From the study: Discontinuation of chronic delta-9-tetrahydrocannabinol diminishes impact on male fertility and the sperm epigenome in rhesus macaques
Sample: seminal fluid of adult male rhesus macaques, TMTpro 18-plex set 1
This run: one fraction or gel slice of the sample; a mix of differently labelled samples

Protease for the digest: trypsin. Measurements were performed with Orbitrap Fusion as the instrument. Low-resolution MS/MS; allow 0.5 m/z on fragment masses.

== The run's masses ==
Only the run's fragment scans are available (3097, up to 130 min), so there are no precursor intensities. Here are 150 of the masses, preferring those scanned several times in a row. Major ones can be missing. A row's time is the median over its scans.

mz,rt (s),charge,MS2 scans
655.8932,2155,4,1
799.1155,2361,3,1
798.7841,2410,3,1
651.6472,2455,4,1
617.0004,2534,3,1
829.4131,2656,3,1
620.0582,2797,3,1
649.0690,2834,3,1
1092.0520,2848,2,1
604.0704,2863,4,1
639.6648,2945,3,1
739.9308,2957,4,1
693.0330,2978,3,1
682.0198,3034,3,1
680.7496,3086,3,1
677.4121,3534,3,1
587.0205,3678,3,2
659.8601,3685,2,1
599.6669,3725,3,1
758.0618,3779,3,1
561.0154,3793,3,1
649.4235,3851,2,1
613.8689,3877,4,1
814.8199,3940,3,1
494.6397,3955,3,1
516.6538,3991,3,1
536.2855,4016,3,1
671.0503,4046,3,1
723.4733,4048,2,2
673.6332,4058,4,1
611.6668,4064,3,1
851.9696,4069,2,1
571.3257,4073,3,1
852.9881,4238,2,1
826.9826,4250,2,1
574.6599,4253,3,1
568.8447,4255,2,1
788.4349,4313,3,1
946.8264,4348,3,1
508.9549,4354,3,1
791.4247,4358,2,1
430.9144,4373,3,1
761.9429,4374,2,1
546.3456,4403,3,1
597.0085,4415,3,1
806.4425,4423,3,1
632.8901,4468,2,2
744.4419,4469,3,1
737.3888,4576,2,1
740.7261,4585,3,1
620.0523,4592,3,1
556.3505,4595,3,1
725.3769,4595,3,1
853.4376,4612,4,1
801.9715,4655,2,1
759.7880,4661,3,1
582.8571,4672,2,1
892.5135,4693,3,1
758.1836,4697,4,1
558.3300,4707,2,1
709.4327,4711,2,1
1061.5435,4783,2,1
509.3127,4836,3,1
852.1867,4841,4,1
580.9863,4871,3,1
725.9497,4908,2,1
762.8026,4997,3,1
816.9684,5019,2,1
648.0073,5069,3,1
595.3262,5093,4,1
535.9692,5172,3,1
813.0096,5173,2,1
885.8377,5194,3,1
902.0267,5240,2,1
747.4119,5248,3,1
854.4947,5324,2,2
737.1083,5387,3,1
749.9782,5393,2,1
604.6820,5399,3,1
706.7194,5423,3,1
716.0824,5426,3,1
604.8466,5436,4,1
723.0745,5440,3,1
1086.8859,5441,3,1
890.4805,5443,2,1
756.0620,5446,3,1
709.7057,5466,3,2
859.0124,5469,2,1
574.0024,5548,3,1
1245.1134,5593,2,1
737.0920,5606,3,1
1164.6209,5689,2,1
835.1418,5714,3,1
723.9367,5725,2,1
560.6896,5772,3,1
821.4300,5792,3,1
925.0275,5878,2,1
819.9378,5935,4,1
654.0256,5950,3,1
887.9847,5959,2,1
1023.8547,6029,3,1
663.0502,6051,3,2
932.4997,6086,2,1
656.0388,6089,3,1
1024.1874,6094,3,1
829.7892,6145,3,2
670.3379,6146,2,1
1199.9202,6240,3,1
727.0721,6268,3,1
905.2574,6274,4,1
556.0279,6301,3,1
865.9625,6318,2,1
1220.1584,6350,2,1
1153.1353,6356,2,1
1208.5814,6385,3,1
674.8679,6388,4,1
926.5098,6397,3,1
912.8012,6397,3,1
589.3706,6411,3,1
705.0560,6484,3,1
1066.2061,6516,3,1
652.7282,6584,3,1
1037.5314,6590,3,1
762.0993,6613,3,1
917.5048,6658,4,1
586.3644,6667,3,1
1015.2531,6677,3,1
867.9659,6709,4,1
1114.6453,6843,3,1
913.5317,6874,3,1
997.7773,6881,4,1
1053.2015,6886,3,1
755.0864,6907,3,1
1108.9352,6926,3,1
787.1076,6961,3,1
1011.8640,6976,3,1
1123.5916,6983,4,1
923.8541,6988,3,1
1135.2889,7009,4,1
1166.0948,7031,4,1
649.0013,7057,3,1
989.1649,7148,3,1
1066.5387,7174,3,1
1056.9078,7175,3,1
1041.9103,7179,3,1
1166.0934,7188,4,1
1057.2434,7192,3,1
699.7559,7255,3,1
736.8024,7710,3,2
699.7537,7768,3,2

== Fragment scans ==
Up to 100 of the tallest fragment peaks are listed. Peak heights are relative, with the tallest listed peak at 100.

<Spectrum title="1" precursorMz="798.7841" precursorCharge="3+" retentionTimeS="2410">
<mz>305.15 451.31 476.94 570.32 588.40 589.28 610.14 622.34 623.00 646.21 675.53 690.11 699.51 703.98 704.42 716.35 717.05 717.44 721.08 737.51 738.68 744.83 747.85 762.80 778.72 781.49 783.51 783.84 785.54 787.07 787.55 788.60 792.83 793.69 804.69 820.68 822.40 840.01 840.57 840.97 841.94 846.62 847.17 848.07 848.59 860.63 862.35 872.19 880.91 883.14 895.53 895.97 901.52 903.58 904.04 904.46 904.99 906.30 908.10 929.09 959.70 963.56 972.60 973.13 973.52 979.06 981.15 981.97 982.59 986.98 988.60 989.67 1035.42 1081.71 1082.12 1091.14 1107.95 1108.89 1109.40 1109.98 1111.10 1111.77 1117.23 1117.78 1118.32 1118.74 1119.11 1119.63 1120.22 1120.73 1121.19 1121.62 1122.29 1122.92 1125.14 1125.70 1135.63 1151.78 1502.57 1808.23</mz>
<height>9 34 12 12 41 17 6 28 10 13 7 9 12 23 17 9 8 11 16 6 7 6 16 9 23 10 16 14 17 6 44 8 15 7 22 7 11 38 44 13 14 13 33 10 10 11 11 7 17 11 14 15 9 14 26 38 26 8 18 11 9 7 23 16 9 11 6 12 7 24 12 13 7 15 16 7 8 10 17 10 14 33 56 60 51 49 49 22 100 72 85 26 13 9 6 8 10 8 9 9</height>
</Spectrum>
Potential peptides:
  (tmtpro)-K(tmtpro)SQQYYSNAQHK(tmtpro), probability 99%
From: Semenogelin II (A0A5F8AN13)
Matched peaks: 787.55 y4 | 588.40 y2 | 904.46 b10²⁺ | 840.01 b9²⁺ | 451.31 y1 | 622.34 b5²⁺ | 972.60 b11²⁺ | 703.98 b6²⁺ | 804.69 b8²⁺ | 589.28 y2+i | 747.85 b7²⁺ | 792.83 precursor-H2O³⁺ | 570.32 y2-H2O | 476.94 b3²⁺ | 988.60 y6 | 699.51 y3-NH3 | 901.52 y5 | 716.35 y3 | 788.60 y4+i | 1151.78 y7 | 963.56 b11-H2O²⁺ | 738.68 b7-H2O²⁺ | 737.51 b1

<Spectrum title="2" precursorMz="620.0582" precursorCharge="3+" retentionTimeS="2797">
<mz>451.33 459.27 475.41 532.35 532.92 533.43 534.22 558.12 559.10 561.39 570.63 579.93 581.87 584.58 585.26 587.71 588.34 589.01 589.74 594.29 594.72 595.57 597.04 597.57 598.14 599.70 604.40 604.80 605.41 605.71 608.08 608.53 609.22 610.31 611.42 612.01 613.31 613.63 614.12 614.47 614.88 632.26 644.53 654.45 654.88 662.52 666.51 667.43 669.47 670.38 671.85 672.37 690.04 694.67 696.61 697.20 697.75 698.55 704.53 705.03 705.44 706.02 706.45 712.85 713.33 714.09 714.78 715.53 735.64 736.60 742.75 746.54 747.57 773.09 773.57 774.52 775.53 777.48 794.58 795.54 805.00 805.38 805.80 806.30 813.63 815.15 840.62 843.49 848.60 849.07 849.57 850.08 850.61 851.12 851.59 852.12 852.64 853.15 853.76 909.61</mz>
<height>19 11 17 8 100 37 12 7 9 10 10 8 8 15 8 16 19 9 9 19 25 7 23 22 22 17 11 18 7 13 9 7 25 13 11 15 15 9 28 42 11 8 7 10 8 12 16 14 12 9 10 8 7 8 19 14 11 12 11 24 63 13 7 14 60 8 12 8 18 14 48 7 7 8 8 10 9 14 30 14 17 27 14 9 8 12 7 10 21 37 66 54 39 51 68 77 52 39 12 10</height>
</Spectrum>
Potential peptides:
  (tmtpro)-K(tmtpro)IVDQNTK(tmtpro), probability 95%
From: Carboxypeptidase E (CPE, F7FE30)
Matched peaks: 532.92 b4²⁺ | 794.58 y4 | 597.04 b5²⁺ | 451.33 y1 | 666.51 y3 | 795.54 y4+i | 704.53 b7²⁺ | 561.39 y7²⁺ | 909.61 y5

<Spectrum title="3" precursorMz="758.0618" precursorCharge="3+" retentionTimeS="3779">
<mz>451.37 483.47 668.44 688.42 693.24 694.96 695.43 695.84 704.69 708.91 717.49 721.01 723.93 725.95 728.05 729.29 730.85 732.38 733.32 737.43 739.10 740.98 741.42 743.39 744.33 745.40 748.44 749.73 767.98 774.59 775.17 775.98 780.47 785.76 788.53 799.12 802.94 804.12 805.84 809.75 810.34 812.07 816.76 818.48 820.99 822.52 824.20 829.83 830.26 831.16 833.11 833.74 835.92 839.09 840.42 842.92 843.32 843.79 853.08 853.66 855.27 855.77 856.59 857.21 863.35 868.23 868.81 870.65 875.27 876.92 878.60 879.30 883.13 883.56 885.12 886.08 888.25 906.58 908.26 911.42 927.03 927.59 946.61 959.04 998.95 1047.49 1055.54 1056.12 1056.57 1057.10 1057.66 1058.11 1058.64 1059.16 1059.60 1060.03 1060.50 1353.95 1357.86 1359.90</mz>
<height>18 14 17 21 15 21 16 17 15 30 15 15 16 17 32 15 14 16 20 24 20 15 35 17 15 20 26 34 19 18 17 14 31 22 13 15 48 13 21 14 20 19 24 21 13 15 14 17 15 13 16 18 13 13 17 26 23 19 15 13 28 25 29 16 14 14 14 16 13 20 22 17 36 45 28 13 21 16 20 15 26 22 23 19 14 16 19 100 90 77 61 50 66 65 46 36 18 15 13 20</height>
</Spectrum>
Potential peptides:
  (tmtpro)-DLK(tmtpro)C(cam)C(cam)MGMC(cam)GK(tmtpro), probability 90%
From: WAP four-disulfide core domain protein 5 (SLPI, A0A5F7ZQ54)
Matched peaks: 802.94 b8²⁺ | 883.13 b9²⁺ | 708.91 b6²⁺ | 927.03 y10²⁺ | 737.43 b7²⁺ | 451.37 y1 | 668.44 y3 | 870.65 y9²⁺ | 911.42 b10²⁺ | 483.47 b3²⁺

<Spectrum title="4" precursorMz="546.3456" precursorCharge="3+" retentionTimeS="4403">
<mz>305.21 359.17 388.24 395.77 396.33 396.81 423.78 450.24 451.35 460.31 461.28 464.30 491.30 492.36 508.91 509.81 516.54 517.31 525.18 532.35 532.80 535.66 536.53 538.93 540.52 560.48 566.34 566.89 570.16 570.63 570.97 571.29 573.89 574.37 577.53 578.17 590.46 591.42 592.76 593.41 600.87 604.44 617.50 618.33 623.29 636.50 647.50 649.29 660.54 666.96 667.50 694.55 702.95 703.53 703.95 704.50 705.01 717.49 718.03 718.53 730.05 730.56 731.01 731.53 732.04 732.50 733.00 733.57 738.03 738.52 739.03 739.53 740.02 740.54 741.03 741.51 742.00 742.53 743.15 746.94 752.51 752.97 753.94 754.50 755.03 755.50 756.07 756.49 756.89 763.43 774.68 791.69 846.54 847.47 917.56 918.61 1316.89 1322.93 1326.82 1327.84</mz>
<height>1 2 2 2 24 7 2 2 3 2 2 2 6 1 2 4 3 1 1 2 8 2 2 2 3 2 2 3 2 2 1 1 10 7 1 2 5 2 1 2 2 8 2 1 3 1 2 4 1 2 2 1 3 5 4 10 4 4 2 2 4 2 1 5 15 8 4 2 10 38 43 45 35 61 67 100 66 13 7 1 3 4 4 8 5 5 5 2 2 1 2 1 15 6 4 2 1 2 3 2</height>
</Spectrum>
Potential peptides:
  (tmtpro)-GELLEAIK(tmtpro)R, probability 90%
From: Superoxide dismutase [Mn], mitochondrial (SOD2, Q8HXP2)
Matched peaks: 396.33 y4²⁺ | 846.54 b5 | 732.04 b8²⁺ | 573.89 y7²⁺ | 604.44 b3 | 847.47 b5+i | 491.30 b2 | 590.46 y2-NH3 | 703.53 y3-NH3 | 717.49 b4 | 917.56 b6 | 591.42 y2-NH3+i | 918.61 b6+i | 492.36 b2+i

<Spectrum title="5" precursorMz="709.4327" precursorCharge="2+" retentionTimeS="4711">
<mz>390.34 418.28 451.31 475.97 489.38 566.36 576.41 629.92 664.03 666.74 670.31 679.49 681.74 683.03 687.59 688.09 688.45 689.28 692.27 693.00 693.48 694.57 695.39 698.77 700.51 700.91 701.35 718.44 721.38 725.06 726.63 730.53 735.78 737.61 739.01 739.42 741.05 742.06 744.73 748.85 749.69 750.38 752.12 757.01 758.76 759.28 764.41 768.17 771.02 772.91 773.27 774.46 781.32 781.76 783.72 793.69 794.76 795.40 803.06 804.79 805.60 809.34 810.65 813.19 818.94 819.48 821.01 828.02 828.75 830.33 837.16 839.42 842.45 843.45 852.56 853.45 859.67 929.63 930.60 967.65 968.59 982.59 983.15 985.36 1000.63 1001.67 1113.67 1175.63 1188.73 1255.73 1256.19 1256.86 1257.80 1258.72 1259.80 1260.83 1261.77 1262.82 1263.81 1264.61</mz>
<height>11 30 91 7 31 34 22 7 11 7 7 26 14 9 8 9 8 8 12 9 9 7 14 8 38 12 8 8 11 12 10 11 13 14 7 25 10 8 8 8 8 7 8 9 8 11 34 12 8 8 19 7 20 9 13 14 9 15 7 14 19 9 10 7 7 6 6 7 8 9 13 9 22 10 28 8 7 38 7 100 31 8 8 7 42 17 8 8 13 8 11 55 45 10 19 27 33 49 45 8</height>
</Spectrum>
Potential peptides:
  (tmtpro)-LASYLDK(tmtpro), probability 98%
From: Keratin, type I cytoskeletal 10 (KRT10, P13645, Homo sapiens) (or a close relative), a common contaminant
Matched peaks: 967.65 b6 | 451.31 y1 | 1000.63 y6 | 700.51 precursor-H2O²⁺ | 929.63 y5 | 566.36 y2 | 489.38 b2 | 968.59 b6+i | 418.28 b1 | 852.56 b5 | 679.49 y3 | 739.42 b4 | 576.41 b3 | 842.45 y4 | 1001.67 y6+i | 390.34 a1 | 721.38 b4-H2O | 843.45 y4+i | 853.45 b5+i | 982.59 y6-H2O | 930.60 y5+i

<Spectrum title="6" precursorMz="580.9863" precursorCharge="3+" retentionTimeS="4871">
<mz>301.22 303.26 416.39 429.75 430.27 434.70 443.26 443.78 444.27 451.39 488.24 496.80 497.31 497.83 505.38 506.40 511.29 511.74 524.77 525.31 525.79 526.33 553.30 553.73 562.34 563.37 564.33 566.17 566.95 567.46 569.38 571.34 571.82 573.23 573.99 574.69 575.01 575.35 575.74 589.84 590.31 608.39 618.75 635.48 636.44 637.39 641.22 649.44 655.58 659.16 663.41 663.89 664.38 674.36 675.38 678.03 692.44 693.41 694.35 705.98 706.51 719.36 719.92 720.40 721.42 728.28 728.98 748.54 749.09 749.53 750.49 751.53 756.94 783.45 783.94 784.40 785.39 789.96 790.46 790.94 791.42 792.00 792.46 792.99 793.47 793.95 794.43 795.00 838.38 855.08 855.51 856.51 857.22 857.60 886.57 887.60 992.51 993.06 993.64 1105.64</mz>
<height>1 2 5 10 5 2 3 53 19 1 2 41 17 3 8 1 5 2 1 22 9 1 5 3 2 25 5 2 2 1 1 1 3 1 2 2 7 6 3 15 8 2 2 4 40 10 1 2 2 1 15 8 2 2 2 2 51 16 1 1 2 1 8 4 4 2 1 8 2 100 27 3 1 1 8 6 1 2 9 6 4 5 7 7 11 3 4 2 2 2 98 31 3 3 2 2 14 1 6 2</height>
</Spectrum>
Potential peptides:
  (tmtpro)-SLMLHYEFLQR, probability 99%
From: Complement component C8 beta chain (EGK_00817, G7MH97)
Matched peaks: 749.53 b4 | 855.51 y6 | 443.78 b5²⁺ | 692.44 y5 | 496.80 y7²⁺ | 636.44 b3 | 856.51 y6+i | 750.49 b4+i | 563.37 y4 | 525.31 b6²⁺ | 693.41 y5+i | 663.41 b8²⁺ | 589.84 b7²⁺ | 992.51 y7 | 637.39 b3+i | 505.38 b2 | 719.92 b9²⁺ | 783.94 b10²⁺ | 564.33 y4+i | 416.39 y3 | 886.57 b5 | 303.26 y2 | 1105.64 y8 | 506.40 b2+i

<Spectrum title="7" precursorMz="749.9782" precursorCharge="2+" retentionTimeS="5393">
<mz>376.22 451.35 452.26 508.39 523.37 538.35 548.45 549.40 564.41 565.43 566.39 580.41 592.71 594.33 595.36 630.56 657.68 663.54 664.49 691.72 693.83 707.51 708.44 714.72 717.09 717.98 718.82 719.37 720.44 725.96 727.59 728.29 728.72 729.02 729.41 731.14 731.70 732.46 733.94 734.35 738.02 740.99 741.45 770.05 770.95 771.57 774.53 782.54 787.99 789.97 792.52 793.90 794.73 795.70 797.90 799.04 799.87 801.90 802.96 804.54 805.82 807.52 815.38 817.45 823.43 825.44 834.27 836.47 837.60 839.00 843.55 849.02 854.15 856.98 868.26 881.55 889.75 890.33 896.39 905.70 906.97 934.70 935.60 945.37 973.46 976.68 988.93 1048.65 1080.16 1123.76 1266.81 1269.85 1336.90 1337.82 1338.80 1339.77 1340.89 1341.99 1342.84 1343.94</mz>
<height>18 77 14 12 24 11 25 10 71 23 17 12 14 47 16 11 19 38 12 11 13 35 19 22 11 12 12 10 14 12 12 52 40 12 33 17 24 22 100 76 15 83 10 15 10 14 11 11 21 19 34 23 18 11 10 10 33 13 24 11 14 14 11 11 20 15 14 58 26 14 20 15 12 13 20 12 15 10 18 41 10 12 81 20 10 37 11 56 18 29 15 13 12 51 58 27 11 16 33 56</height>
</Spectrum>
Potential peptides:
  (tmtpro)-AFALEVIK(tmtpro), probability 99%
From: inorganic diphosphatase (PPA2, F6PMS8)
Matched peaks: 740.99 precursor-H2O²⁺ | 935.60 b6 | 451.35 y1 | 564.41 y2 | 836.47 b5 | 1048.65 b7 | 594.33 b3 | 905.70 y5 | 663.54 y3 | 976.68 y6 | 707.51 b4 | 792.52 y4 | 1123.76 y7 | 837.60 b5+i | 523.37 b2 | 565.43 y2+i | 708.44 b4+i | 376.22 b1 | 595.36 b3+i | 452.26 y1+i | 664.49 y3+i | 774.53 y4-H2O

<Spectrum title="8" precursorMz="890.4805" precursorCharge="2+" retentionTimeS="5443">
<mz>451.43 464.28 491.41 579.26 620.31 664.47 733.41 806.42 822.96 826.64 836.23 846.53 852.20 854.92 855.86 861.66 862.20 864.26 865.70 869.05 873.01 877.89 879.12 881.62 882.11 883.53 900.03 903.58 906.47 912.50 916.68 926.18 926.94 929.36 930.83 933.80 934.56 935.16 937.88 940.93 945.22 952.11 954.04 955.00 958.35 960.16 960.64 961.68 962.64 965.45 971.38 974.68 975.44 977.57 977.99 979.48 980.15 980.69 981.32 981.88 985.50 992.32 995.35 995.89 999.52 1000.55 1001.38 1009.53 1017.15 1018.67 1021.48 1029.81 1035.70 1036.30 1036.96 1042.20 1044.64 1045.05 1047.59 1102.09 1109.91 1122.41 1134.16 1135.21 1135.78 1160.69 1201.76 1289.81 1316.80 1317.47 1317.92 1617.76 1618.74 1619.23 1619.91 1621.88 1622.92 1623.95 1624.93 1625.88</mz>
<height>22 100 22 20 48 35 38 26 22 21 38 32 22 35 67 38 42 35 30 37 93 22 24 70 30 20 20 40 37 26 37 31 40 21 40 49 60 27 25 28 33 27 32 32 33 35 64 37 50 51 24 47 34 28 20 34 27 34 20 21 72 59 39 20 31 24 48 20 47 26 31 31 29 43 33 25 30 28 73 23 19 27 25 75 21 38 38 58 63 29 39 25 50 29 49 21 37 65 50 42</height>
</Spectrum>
Potential peptides:
  (tmtpro)-WELLQQVDTSTR, probability 99%
From: Keratin, type II cytoskeletal 1 (KRT1, P04264, Homo sapiens) (or a close relative), a common contaminant
Matched peaks: 464.28 y4 | 1047.59 y9 | 881.62 precursor-H2O²⁺ | 1316.80 b8 | 934.56 y8 | 1289.81 y11 | 620.31 b2 | 974.68 b5 | 1160.69 y10 | 733.41 b3 | 1201.76 b7 | 846.53 b4 | 806.42 y7 | 491.41 b1 | 579.26 y5

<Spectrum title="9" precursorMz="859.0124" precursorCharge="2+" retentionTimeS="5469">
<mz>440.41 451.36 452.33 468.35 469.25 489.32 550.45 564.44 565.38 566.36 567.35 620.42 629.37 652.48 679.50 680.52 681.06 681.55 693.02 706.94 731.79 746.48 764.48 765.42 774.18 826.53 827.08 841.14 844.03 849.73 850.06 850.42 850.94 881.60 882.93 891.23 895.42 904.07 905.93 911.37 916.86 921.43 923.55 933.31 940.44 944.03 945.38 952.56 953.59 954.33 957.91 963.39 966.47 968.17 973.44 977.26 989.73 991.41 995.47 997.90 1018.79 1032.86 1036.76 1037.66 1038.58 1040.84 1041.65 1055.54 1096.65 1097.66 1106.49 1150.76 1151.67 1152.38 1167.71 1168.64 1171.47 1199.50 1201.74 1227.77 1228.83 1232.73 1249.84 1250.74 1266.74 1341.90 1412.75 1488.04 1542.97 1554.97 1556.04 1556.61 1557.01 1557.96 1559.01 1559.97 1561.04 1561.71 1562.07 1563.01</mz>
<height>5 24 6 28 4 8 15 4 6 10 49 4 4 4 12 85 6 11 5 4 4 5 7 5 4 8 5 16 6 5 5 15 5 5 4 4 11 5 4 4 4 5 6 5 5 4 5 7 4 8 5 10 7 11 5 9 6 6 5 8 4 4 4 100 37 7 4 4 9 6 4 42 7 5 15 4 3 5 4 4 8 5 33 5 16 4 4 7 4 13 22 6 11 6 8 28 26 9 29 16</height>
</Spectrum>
Potential peptides:
  (tmtpro)-YVLPNFEVK(tmtpro), probability 99%
From: Uncharacterized protein (LOC721200, A0A1D5Q2R8)
Matched peaks: 1037.66 y6 | 680.52 b3 | 567.35 b2 | 1150.76 y7 | 1249.84 y8 | 468.35 b1 | 451.36 y1 | 1266.74 b8 | 1167.71 b7 | 550.45 y2 | 679.50 y3 | 826.53 y4 | 1151.67 y7+i | 452.33 y1+i | 923.55 y5-NH3 | 1250.74 y8+i | 440.41 a1 | 652.48 a3 | 1168.64 b7+i | 469.25 b1+i

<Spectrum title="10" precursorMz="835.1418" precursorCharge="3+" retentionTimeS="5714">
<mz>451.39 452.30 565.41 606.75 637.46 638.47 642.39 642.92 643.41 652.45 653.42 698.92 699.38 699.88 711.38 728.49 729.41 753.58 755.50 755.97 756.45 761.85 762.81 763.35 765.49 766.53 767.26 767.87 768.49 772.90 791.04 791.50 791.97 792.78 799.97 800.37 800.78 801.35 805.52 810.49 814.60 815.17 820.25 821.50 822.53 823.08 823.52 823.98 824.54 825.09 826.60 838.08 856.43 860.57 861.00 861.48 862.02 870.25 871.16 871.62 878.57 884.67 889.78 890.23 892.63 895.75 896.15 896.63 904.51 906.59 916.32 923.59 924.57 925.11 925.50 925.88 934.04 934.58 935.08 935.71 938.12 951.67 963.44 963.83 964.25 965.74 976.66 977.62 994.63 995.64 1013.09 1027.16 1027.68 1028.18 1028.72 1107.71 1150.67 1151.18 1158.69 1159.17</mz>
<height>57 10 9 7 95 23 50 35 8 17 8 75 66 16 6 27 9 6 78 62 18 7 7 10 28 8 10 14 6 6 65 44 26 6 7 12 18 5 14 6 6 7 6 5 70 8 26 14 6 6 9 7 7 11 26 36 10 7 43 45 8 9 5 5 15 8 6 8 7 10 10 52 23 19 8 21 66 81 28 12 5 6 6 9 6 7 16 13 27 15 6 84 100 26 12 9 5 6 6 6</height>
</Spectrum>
Potential peptides:
  (tmtpro)-QHVVSVEEALLATGQWK(tmtpro), probability 99%
From: Thrombospondin-1 (THBS1, F6WIY2)
Matched peaks: 637.46 y2 | 1027.16 b16²⁺ | 755.50 b11²⁺ | 698.92 b10²⁺ | 822.53 y4 | 934.04 b15²⁺ | 791.04 b12²⁺ | 451.39 y1 | 923.59 y5 | 642.39 b9²⁺ | 765.49 y3 | 994.63 y6 | 861.00 b14-H2O²⁺ | 638.47 y2+i | 924.57 y5+i | 925.11 b15-H2O²⁺ | 652.45 b3-NH3 | 995.64 y6+i | 805.52 y4-NH3 | 906.59 y5-NH3 | 452.30 y1+i | 1107.71 y7 | 653.42 b3-NH3+i

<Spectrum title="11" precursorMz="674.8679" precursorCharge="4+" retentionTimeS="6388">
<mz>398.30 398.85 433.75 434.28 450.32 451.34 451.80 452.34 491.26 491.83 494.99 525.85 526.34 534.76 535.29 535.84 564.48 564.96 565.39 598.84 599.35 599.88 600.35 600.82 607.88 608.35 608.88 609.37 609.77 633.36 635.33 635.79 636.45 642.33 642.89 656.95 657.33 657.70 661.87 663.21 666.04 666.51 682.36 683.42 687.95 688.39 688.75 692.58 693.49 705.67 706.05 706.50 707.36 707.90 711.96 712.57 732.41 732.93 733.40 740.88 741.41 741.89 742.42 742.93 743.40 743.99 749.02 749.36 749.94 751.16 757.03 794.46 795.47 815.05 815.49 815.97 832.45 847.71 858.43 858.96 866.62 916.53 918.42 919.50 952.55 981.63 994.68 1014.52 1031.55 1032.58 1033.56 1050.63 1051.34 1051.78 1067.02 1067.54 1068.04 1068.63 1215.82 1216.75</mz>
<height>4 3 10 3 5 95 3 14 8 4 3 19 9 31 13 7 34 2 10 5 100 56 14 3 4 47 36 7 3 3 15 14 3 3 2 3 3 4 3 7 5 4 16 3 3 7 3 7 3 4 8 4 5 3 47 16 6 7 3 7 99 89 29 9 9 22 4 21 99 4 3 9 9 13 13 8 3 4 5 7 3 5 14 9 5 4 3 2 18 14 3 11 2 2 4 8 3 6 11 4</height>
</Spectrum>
Potential peptides:
  (tmtpro)-TLYLADSFPTNFGDSAGALK(tmtpro), probability 99%
From: Serpin family A member 5 (SERPINA5, A0A5F8AF89)
Matched peaks: 741.41 y12²⁺ | 451.34 y1 | 608.35 b8²⁺ | 564.48 y2 | 1031.55 b17²⁺ | 682.36 b3 | 635.33 y3 | 815.05 y13²⁺ | 1215.82 b8 | 1050.63 b7-H2O | 795.47 b4 | 491.26 a2 or b6²⁺ | 692.58 y4 | 1216.75 b8+i | 981.63 b6 | 683.42 b3+i | 693.49 y4+i

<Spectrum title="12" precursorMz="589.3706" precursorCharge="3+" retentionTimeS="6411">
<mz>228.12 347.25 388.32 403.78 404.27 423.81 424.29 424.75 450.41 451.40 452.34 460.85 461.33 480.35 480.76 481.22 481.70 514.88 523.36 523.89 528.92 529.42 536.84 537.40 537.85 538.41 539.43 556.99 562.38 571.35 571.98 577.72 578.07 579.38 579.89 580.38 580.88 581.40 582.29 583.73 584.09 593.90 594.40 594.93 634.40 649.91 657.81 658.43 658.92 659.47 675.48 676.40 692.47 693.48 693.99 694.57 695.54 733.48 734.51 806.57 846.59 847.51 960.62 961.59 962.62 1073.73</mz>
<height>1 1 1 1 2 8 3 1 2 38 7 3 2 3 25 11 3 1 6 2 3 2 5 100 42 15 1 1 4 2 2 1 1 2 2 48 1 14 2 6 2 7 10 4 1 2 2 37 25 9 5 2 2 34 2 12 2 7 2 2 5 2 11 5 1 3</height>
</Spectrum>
Potential peptides:
  (tmtpro)-VTEVLNILEK(tmtpro), probability 99%
From: LY6/PLAUR domain containing 4 (LYPD4, F6YWP4)
Matched peaks: 537.40 b7²⁺ | 580.38 y2 | 451.40 y1 | 658.43 b9²⁺ | 693.48 y3 | 480.76 b6²⁺ | 960.62 b6 | 423.81 b5²⁺ | 593.90 b8²⁺ | 733.48 b4 | 452.34 y1+i | 961.59 b6+i | 846.59 b5 | 675.48 y3-H2O | 562.38 y2-H2O | 1073.73 b7 | 460.85 y5²⁺ | 734.51 b4+i | 676.40 y3-H2O+i | 847.51 b5+i

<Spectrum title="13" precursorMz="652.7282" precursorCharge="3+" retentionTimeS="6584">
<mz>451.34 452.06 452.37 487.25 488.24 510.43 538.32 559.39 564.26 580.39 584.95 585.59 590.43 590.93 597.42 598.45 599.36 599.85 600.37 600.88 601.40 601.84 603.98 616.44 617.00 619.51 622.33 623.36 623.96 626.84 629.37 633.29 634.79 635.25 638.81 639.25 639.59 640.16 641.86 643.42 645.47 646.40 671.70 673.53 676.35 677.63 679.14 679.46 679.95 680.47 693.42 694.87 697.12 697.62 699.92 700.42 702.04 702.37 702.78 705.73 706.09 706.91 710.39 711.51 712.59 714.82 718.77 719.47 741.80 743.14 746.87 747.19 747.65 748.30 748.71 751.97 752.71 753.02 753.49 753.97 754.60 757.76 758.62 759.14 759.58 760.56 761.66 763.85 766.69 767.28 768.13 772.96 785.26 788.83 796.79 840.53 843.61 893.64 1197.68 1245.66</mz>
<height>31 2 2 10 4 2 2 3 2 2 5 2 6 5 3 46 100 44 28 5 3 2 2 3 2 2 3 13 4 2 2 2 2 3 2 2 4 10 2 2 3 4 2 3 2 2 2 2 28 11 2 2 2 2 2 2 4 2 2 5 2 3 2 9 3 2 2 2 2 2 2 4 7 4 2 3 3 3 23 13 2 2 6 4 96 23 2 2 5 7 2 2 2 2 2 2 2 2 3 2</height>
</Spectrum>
Potential peptides:
  (tmtpro)-EVLIPPYELFK(tmtpro), probability 99%
From: NAD(P)(+)--arginine ADP-ribosyltransferase (EGK_03422, G7N6E9)
Matched peaks: 599.36 y7²⁺ | 759.58 b4 | 598.45 y2 | 451.34 y1 | 679.95 b9²⁺ | 760.56 b4+i | 623.36 b8²⁺ | 711.51 y3 | 646.40 b3 | 1197.68 y7 | 840.53 y4

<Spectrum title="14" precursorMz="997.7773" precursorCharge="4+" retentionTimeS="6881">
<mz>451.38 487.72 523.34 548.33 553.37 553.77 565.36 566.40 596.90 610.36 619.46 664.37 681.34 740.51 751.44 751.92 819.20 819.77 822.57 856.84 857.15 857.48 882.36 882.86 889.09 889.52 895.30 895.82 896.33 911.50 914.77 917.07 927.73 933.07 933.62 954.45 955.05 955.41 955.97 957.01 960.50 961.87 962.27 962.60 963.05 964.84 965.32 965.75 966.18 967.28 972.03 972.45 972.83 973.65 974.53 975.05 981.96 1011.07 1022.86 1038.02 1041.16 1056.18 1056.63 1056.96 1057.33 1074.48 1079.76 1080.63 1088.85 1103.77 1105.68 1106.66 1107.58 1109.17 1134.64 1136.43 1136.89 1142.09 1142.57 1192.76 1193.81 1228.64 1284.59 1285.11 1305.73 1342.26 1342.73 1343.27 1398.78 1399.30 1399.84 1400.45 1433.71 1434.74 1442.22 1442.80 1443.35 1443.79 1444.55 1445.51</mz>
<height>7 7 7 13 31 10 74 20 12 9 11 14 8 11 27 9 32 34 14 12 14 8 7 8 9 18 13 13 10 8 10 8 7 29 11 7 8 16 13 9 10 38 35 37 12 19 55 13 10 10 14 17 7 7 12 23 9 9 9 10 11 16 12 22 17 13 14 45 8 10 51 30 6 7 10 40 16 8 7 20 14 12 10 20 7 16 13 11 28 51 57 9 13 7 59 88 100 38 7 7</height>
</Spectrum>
Potential peptides:
  (tmtpro)-ANSYPYDFVDC(cam)SAIDK(tmtpro)LDLSPWASVK(tmtpro)N, probability 90%
From: Lactoperoxidase (LPO, F7BAC5)
Matched peaks: 565.36 y2 | 1442.22 b20²⁺ | 1105.68 y7 | 553.37 y7²⁺ | 1106.66 y7+i | 1398.78 b19²⁺ | 751.44 y4 | 566.40 y2+i | 1192.76 y8 | 1342.26 b18²⁺ | 1193.81 y8+i | 664.37 y3 | 822.57 y5 | 548.33 y2-NH3 | 1041.16 y13²⁺ | 740.51 b4 | 1284.59 b17²⁺ | 889.09 b13-H2O²⁺ | 954.45 b14²⁺ | 1305.73 y9

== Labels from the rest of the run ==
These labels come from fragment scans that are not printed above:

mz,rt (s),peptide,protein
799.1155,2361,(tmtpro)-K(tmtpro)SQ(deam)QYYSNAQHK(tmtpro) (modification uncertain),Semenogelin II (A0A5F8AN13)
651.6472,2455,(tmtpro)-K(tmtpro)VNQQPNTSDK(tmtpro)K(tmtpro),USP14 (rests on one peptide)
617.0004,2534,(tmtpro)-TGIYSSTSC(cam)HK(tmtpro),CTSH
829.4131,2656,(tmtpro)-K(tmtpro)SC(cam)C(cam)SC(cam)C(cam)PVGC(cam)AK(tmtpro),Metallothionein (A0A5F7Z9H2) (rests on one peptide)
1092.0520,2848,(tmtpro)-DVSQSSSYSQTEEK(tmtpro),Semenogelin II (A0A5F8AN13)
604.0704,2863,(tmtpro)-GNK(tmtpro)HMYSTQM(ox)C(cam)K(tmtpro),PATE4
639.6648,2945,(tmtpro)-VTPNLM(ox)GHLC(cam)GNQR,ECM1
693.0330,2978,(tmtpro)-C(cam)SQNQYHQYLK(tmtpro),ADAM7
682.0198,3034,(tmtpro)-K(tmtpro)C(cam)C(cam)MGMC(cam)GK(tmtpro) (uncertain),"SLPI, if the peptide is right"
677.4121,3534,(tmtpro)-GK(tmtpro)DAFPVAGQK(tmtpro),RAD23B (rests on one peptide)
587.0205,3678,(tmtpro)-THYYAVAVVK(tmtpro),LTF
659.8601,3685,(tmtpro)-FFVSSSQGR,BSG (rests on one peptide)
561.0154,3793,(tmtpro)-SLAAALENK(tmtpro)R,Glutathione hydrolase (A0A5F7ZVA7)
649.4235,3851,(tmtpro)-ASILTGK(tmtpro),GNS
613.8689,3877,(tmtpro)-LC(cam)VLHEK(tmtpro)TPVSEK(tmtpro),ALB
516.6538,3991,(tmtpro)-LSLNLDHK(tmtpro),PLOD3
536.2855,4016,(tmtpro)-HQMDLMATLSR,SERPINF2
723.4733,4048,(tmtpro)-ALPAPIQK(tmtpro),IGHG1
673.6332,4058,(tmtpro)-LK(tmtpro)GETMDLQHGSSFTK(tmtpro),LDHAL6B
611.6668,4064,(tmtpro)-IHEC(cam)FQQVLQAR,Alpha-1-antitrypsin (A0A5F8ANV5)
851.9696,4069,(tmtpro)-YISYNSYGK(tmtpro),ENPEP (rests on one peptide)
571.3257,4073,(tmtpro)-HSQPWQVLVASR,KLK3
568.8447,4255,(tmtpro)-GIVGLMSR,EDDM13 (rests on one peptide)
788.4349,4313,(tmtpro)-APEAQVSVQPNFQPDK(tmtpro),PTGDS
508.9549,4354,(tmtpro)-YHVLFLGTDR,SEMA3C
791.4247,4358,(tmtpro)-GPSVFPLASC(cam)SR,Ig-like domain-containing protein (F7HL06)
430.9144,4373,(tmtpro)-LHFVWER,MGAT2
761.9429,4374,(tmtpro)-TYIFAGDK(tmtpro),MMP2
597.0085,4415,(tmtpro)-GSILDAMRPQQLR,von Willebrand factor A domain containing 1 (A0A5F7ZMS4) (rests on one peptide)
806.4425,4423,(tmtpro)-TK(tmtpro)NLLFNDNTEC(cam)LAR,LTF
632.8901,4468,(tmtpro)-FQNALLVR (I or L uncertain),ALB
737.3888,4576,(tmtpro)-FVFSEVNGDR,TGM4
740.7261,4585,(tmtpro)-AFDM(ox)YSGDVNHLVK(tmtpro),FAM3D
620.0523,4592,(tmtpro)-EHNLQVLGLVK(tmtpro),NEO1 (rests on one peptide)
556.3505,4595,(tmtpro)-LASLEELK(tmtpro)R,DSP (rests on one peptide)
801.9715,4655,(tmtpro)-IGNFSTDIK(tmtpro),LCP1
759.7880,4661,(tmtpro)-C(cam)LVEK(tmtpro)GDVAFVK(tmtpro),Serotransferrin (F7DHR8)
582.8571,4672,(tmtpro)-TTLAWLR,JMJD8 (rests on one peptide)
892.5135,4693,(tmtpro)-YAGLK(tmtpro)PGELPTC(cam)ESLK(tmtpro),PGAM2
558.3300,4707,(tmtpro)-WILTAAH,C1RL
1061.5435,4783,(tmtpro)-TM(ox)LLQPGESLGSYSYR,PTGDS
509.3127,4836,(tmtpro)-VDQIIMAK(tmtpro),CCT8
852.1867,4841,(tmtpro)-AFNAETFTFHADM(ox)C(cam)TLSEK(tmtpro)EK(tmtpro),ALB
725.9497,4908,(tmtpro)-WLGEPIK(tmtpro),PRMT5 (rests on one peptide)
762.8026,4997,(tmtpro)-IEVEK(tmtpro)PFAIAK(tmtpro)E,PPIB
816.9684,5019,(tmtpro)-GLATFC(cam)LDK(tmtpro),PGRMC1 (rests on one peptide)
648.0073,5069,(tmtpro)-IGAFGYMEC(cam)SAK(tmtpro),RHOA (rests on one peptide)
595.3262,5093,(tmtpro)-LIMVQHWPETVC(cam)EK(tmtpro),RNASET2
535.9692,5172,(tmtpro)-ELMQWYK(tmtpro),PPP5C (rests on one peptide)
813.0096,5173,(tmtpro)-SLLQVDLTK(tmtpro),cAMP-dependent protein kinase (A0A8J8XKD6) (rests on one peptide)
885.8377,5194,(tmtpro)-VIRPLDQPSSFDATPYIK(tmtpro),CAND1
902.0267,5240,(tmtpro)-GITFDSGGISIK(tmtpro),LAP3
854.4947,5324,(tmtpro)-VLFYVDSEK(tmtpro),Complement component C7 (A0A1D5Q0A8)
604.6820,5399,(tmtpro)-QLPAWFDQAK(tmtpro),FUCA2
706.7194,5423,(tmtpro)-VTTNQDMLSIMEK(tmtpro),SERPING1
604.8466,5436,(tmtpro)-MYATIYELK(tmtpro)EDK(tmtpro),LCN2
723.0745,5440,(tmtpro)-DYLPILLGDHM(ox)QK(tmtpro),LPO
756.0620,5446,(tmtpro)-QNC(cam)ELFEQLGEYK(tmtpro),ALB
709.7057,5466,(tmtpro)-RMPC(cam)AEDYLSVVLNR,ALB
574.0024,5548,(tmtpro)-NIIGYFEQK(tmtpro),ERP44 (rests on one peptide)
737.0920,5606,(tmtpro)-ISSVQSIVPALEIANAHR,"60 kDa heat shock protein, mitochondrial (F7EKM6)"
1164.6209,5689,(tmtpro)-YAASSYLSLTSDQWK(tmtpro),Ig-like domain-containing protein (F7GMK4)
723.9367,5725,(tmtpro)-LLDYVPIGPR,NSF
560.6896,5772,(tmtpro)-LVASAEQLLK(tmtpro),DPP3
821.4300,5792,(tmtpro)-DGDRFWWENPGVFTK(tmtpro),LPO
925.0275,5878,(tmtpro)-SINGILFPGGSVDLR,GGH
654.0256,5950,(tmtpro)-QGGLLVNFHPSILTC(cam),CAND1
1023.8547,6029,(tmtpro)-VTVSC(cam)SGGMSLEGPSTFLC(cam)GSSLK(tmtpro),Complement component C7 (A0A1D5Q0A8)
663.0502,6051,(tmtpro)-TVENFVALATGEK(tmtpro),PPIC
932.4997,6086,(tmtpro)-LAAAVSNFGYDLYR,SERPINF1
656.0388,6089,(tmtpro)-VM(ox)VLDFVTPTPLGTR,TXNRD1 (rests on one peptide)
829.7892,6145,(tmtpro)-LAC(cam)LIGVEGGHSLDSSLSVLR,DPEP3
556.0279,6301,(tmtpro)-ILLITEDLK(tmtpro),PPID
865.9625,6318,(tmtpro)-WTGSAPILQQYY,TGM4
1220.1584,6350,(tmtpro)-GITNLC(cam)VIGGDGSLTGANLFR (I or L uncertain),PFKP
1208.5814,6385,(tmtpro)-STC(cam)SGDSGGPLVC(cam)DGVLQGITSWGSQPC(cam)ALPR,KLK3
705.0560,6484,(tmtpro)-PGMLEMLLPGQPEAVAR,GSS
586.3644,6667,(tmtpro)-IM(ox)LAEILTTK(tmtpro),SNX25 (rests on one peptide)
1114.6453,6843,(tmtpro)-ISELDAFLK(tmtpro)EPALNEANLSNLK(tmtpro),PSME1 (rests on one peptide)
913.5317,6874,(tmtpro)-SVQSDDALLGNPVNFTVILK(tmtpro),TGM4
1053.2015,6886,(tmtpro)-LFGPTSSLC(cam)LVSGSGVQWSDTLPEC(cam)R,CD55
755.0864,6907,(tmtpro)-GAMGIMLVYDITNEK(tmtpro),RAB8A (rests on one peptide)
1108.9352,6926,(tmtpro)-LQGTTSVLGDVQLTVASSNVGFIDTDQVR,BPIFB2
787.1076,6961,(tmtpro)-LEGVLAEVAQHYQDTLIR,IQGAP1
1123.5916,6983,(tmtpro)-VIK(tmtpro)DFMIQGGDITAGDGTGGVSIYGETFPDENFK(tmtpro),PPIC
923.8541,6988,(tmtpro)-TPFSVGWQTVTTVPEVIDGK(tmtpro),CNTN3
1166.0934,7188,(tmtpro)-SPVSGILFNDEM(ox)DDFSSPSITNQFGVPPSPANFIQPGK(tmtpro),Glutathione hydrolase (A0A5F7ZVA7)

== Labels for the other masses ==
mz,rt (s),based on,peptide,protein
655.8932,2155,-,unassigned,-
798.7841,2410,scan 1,(tmtpro)-K(tmtpro)SQQYYSNAQHK(tmtpro),Semenogelin II (A0A5F8AN13)
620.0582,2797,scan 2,(tmtpro)-K(tmtpro)IVDQNTK(tmtpro),CPE
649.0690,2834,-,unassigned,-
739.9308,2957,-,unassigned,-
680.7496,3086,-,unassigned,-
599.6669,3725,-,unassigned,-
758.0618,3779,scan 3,(tmtpro)-DLK(tmtpro)C(cam)C(cam)MGMC(cam)GK(tmtpro),SLPI
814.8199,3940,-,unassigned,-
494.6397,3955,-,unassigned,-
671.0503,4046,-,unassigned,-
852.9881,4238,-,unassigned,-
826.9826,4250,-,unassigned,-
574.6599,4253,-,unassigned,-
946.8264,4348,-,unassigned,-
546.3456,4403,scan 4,(tmtpro)-GELLEAIK(tmtpro)R,SOD2
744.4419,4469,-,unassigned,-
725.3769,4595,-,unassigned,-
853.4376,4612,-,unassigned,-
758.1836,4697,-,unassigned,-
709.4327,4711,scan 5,(tmtpro)-LASYLDK(tmtpro),"KRT10 of Homo sapiens (or a close relative), a contaminant"
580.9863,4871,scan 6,(tmtpro)-SLMLHYEFLQR,Complement component C8 beta chain (G7MH97)
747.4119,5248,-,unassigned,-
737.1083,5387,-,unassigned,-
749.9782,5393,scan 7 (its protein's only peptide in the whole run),(tmtpro)-AFALEVIK(tmtpro),PPA2 (rests on one peptide)
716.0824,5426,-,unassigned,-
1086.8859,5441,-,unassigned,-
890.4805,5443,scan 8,(tmtpro)-WELLQQVDTSTR,"KRT1 of Homo sapiens (or a close relative), a contaminant"
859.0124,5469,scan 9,(tmtpro)-YVLPNFEVK(tmtpro),Uncharacterized protein (A0A1D5Q2R8)
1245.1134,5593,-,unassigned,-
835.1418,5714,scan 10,(tmtpro)-QHVVSVEEALLATGQWK(tmtpro),THBS1
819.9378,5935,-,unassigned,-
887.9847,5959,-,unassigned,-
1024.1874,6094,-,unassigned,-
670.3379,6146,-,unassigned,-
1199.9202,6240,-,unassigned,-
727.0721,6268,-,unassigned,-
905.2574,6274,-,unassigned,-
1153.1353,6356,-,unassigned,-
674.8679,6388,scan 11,(tmtpro)-TLYLADSFPTNFGDSAGALK(tmtpro),SERPINA5
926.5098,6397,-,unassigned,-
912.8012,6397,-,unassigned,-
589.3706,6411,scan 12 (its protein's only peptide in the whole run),(tmtpro)-VTEVLNILEK(tmtpro),LYPD4 (rests on one peptide)
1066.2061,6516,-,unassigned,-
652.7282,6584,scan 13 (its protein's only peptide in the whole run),(tmtpro)-EVLIPPYELFK(tmtpro),NAD(P)(+)--arginine ADP-ribosyltransferase (G7N6E9) (rests on one peptide)
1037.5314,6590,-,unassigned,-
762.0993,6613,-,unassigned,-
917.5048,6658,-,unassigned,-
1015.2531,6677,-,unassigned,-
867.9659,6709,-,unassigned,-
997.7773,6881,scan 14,(tmtpro)-ANSYPYDFVDC(cam)SAIDK(tmtpro)LDLSPWASVK(tmtpro)N,LPO
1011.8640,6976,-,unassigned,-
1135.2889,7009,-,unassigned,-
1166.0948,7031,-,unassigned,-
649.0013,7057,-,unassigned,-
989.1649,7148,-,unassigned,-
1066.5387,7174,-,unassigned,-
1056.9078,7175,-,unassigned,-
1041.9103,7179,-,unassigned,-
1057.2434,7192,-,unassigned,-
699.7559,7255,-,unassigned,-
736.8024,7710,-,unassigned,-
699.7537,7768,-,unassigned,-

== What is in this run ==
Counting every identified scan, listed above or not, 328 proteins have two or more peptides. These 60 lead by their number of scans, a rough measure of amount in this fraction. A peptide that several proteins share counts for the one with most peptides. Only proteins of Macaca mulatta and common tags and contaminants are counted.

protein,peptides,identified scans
"Protein-glutamine gamma-glutamyltransferase 4 (TGM4, A0A5F8AHV0)",55,130
"Albumin (ALB, Q28522)",50,93
"Serpin family A member 5 (SERPINA5, A0A5F8AF89)",18,61
Semenogelin II (A0A5F8AN13),37,48
"Lactotransferrin (LTF, F7BYZ5)",25,30
Ig-like domain-containing protein (F7GMK4),12,29
"Lipocalin 2 (LCN2, H9H4D4)",11,28
"Semenogelin-2 (SEMG2, Q95196)",18,20
"Prostaglandin-H2 D-isomerase (PTGDS, F7EEW0)",8,20
"Serotransferrin (TF, F7DHR8)",15,19
Ig-like domain-containing protein (F7HL06),10,19
"Prostate-specific antigen (KLK3, P33619)",15,18
"Extracellular matrix protein 1 (ECM1, A0A5K1UPK1)",13,18
"WAP four-disulfide core domain protein 5 (SLPI, A0A5F7ZQ54)",12,18
"Glutathione hydrolase (LOC700936, A0A5F7ZVA7)",14,17
"Serpin domain-containing protein (EGK_18506, A0A5K1UMZ5)",13,16
"NPC intracellular cholesterol transporter 2 (EGK_18376, G7MYT1)",12,16
"Phosphoglycerate mutase (PGAM2, G7MLE5)",10,16
"hexokinase (EGK_19775, G7N2A3)",13,14
"Lactoperoxidase (LPO, F7BAC5)",10,14
"Beta-hexosaminidase (HEXB, A0A5F7ZGX4)",10,14
"Clusterin (CLU, A0A5F7ZJ02)",11,13
"Complement component C7 (C7, A0A1D5Q0A8)",9,13
"Lymphocyte cytosolic protein 1 (LCP1, F7HQU5)",9,13
"Alpha-1-antitrypsin (SERPINA1, F6U0C8)",11,12
"Carboxylic ester hydrolase (CES5A, F7AIM4)",9,12
"Complement C3 (C3, H9EXI6)",10,11
"Serpin family F member 2 (SERPINF2, F7BTD3)",10,11
"Glucose-6-phosphate isomerase (GPI, A0A1D5Q5F5)",8,11
"acid phosphatase (ACP3, F7FVP6)",8,11
"Phosphoglycerate kinase (PGK2, F7H0D2)",10,10
"Glyceraldehyde-3-phosphate dehydrogenase (GAPDH, I2CWU4)",9,10
"ATP-dependent 6-phosphofructokinase (PFKP, H9FVT1)",9,10
"Keratin, type II cytoskeletal 1 (KRT1, P04264, Homo sapiens), a common contaminant",8,10
"Sialate O-acetylesterase (EGK_07044, G7NCV8)",8,10
"Plasma protease C1 inhibitor (SERPING1, F7F4G6)",7,10
"Alpha-1-antitrypsin (LOC701220, A0A5F8ANV5)",9,9
"Heat shock protein 90 alpha family class A member 1 (HSP90AA1, A0A5F8ARZ4)",8,9
"Carbonic anhydrase (CA4, F6PNY6)",8,9
"Hemopexin (EGK_06541, G7NE15)",8,9
"Cystatin-C (CST3, O19092)",7,9
"phosphopyruvate hydratase (ENO1, A0A5F8A477)",6,9
"Epididymal sperm-binding protein 1 (ELSPBP1, D1YSI4)",6,9
"Lactadherin isoform a (MFGE8, G7MYS0)",8,8
Ig-like domain-containing protein (H9H2V9),7,8
"Peptidase S1 domain-containing protein (EGK_12957, G7NQN4)",7,8
"Glutathione peroxidase (GPX5, F6Q074)",7,8
"Serpin family F member 1 (SERPINF1, F6ZGR2)",5,8
"Acrosin (ACR, F7G426)",3,8
"Lysozyme C (LYZ, P30201)",7,7
"Cysteine-rich secretory protein 1 (CRISP1, Q9XSD3)",7,7
"Uncharacterized protein (LOC721200, A0A1D5Q2R8)",7,7
"Angiotensin-converting enzyme (ACE, A0A1D5R9B8)",7,7
"Cation-independent mannose-6-phosphate receptor (IGF2R, F6RDI1)",6,7
"Aminopeptidase (NPEPPS, H9ZFL2)",6,7
"Alpha-mannosidase 2C1 (MAN2C1, I0FGW0)",5,7
"Cystatin E/M (CST6, A0A5F8AIP9)",5,7
"FAM3 metabolism regulating signaling molecule D (FAM3D, A0A5F7ZB60)",4,7
"Keratin, type I cytoskeletal 10 (KRT10, P13645, Homo sapiens), a common contaminant",6,6
"N-acetylglucosamine-6-sulfatase (GNS, A0A1D5QTV5)",6,6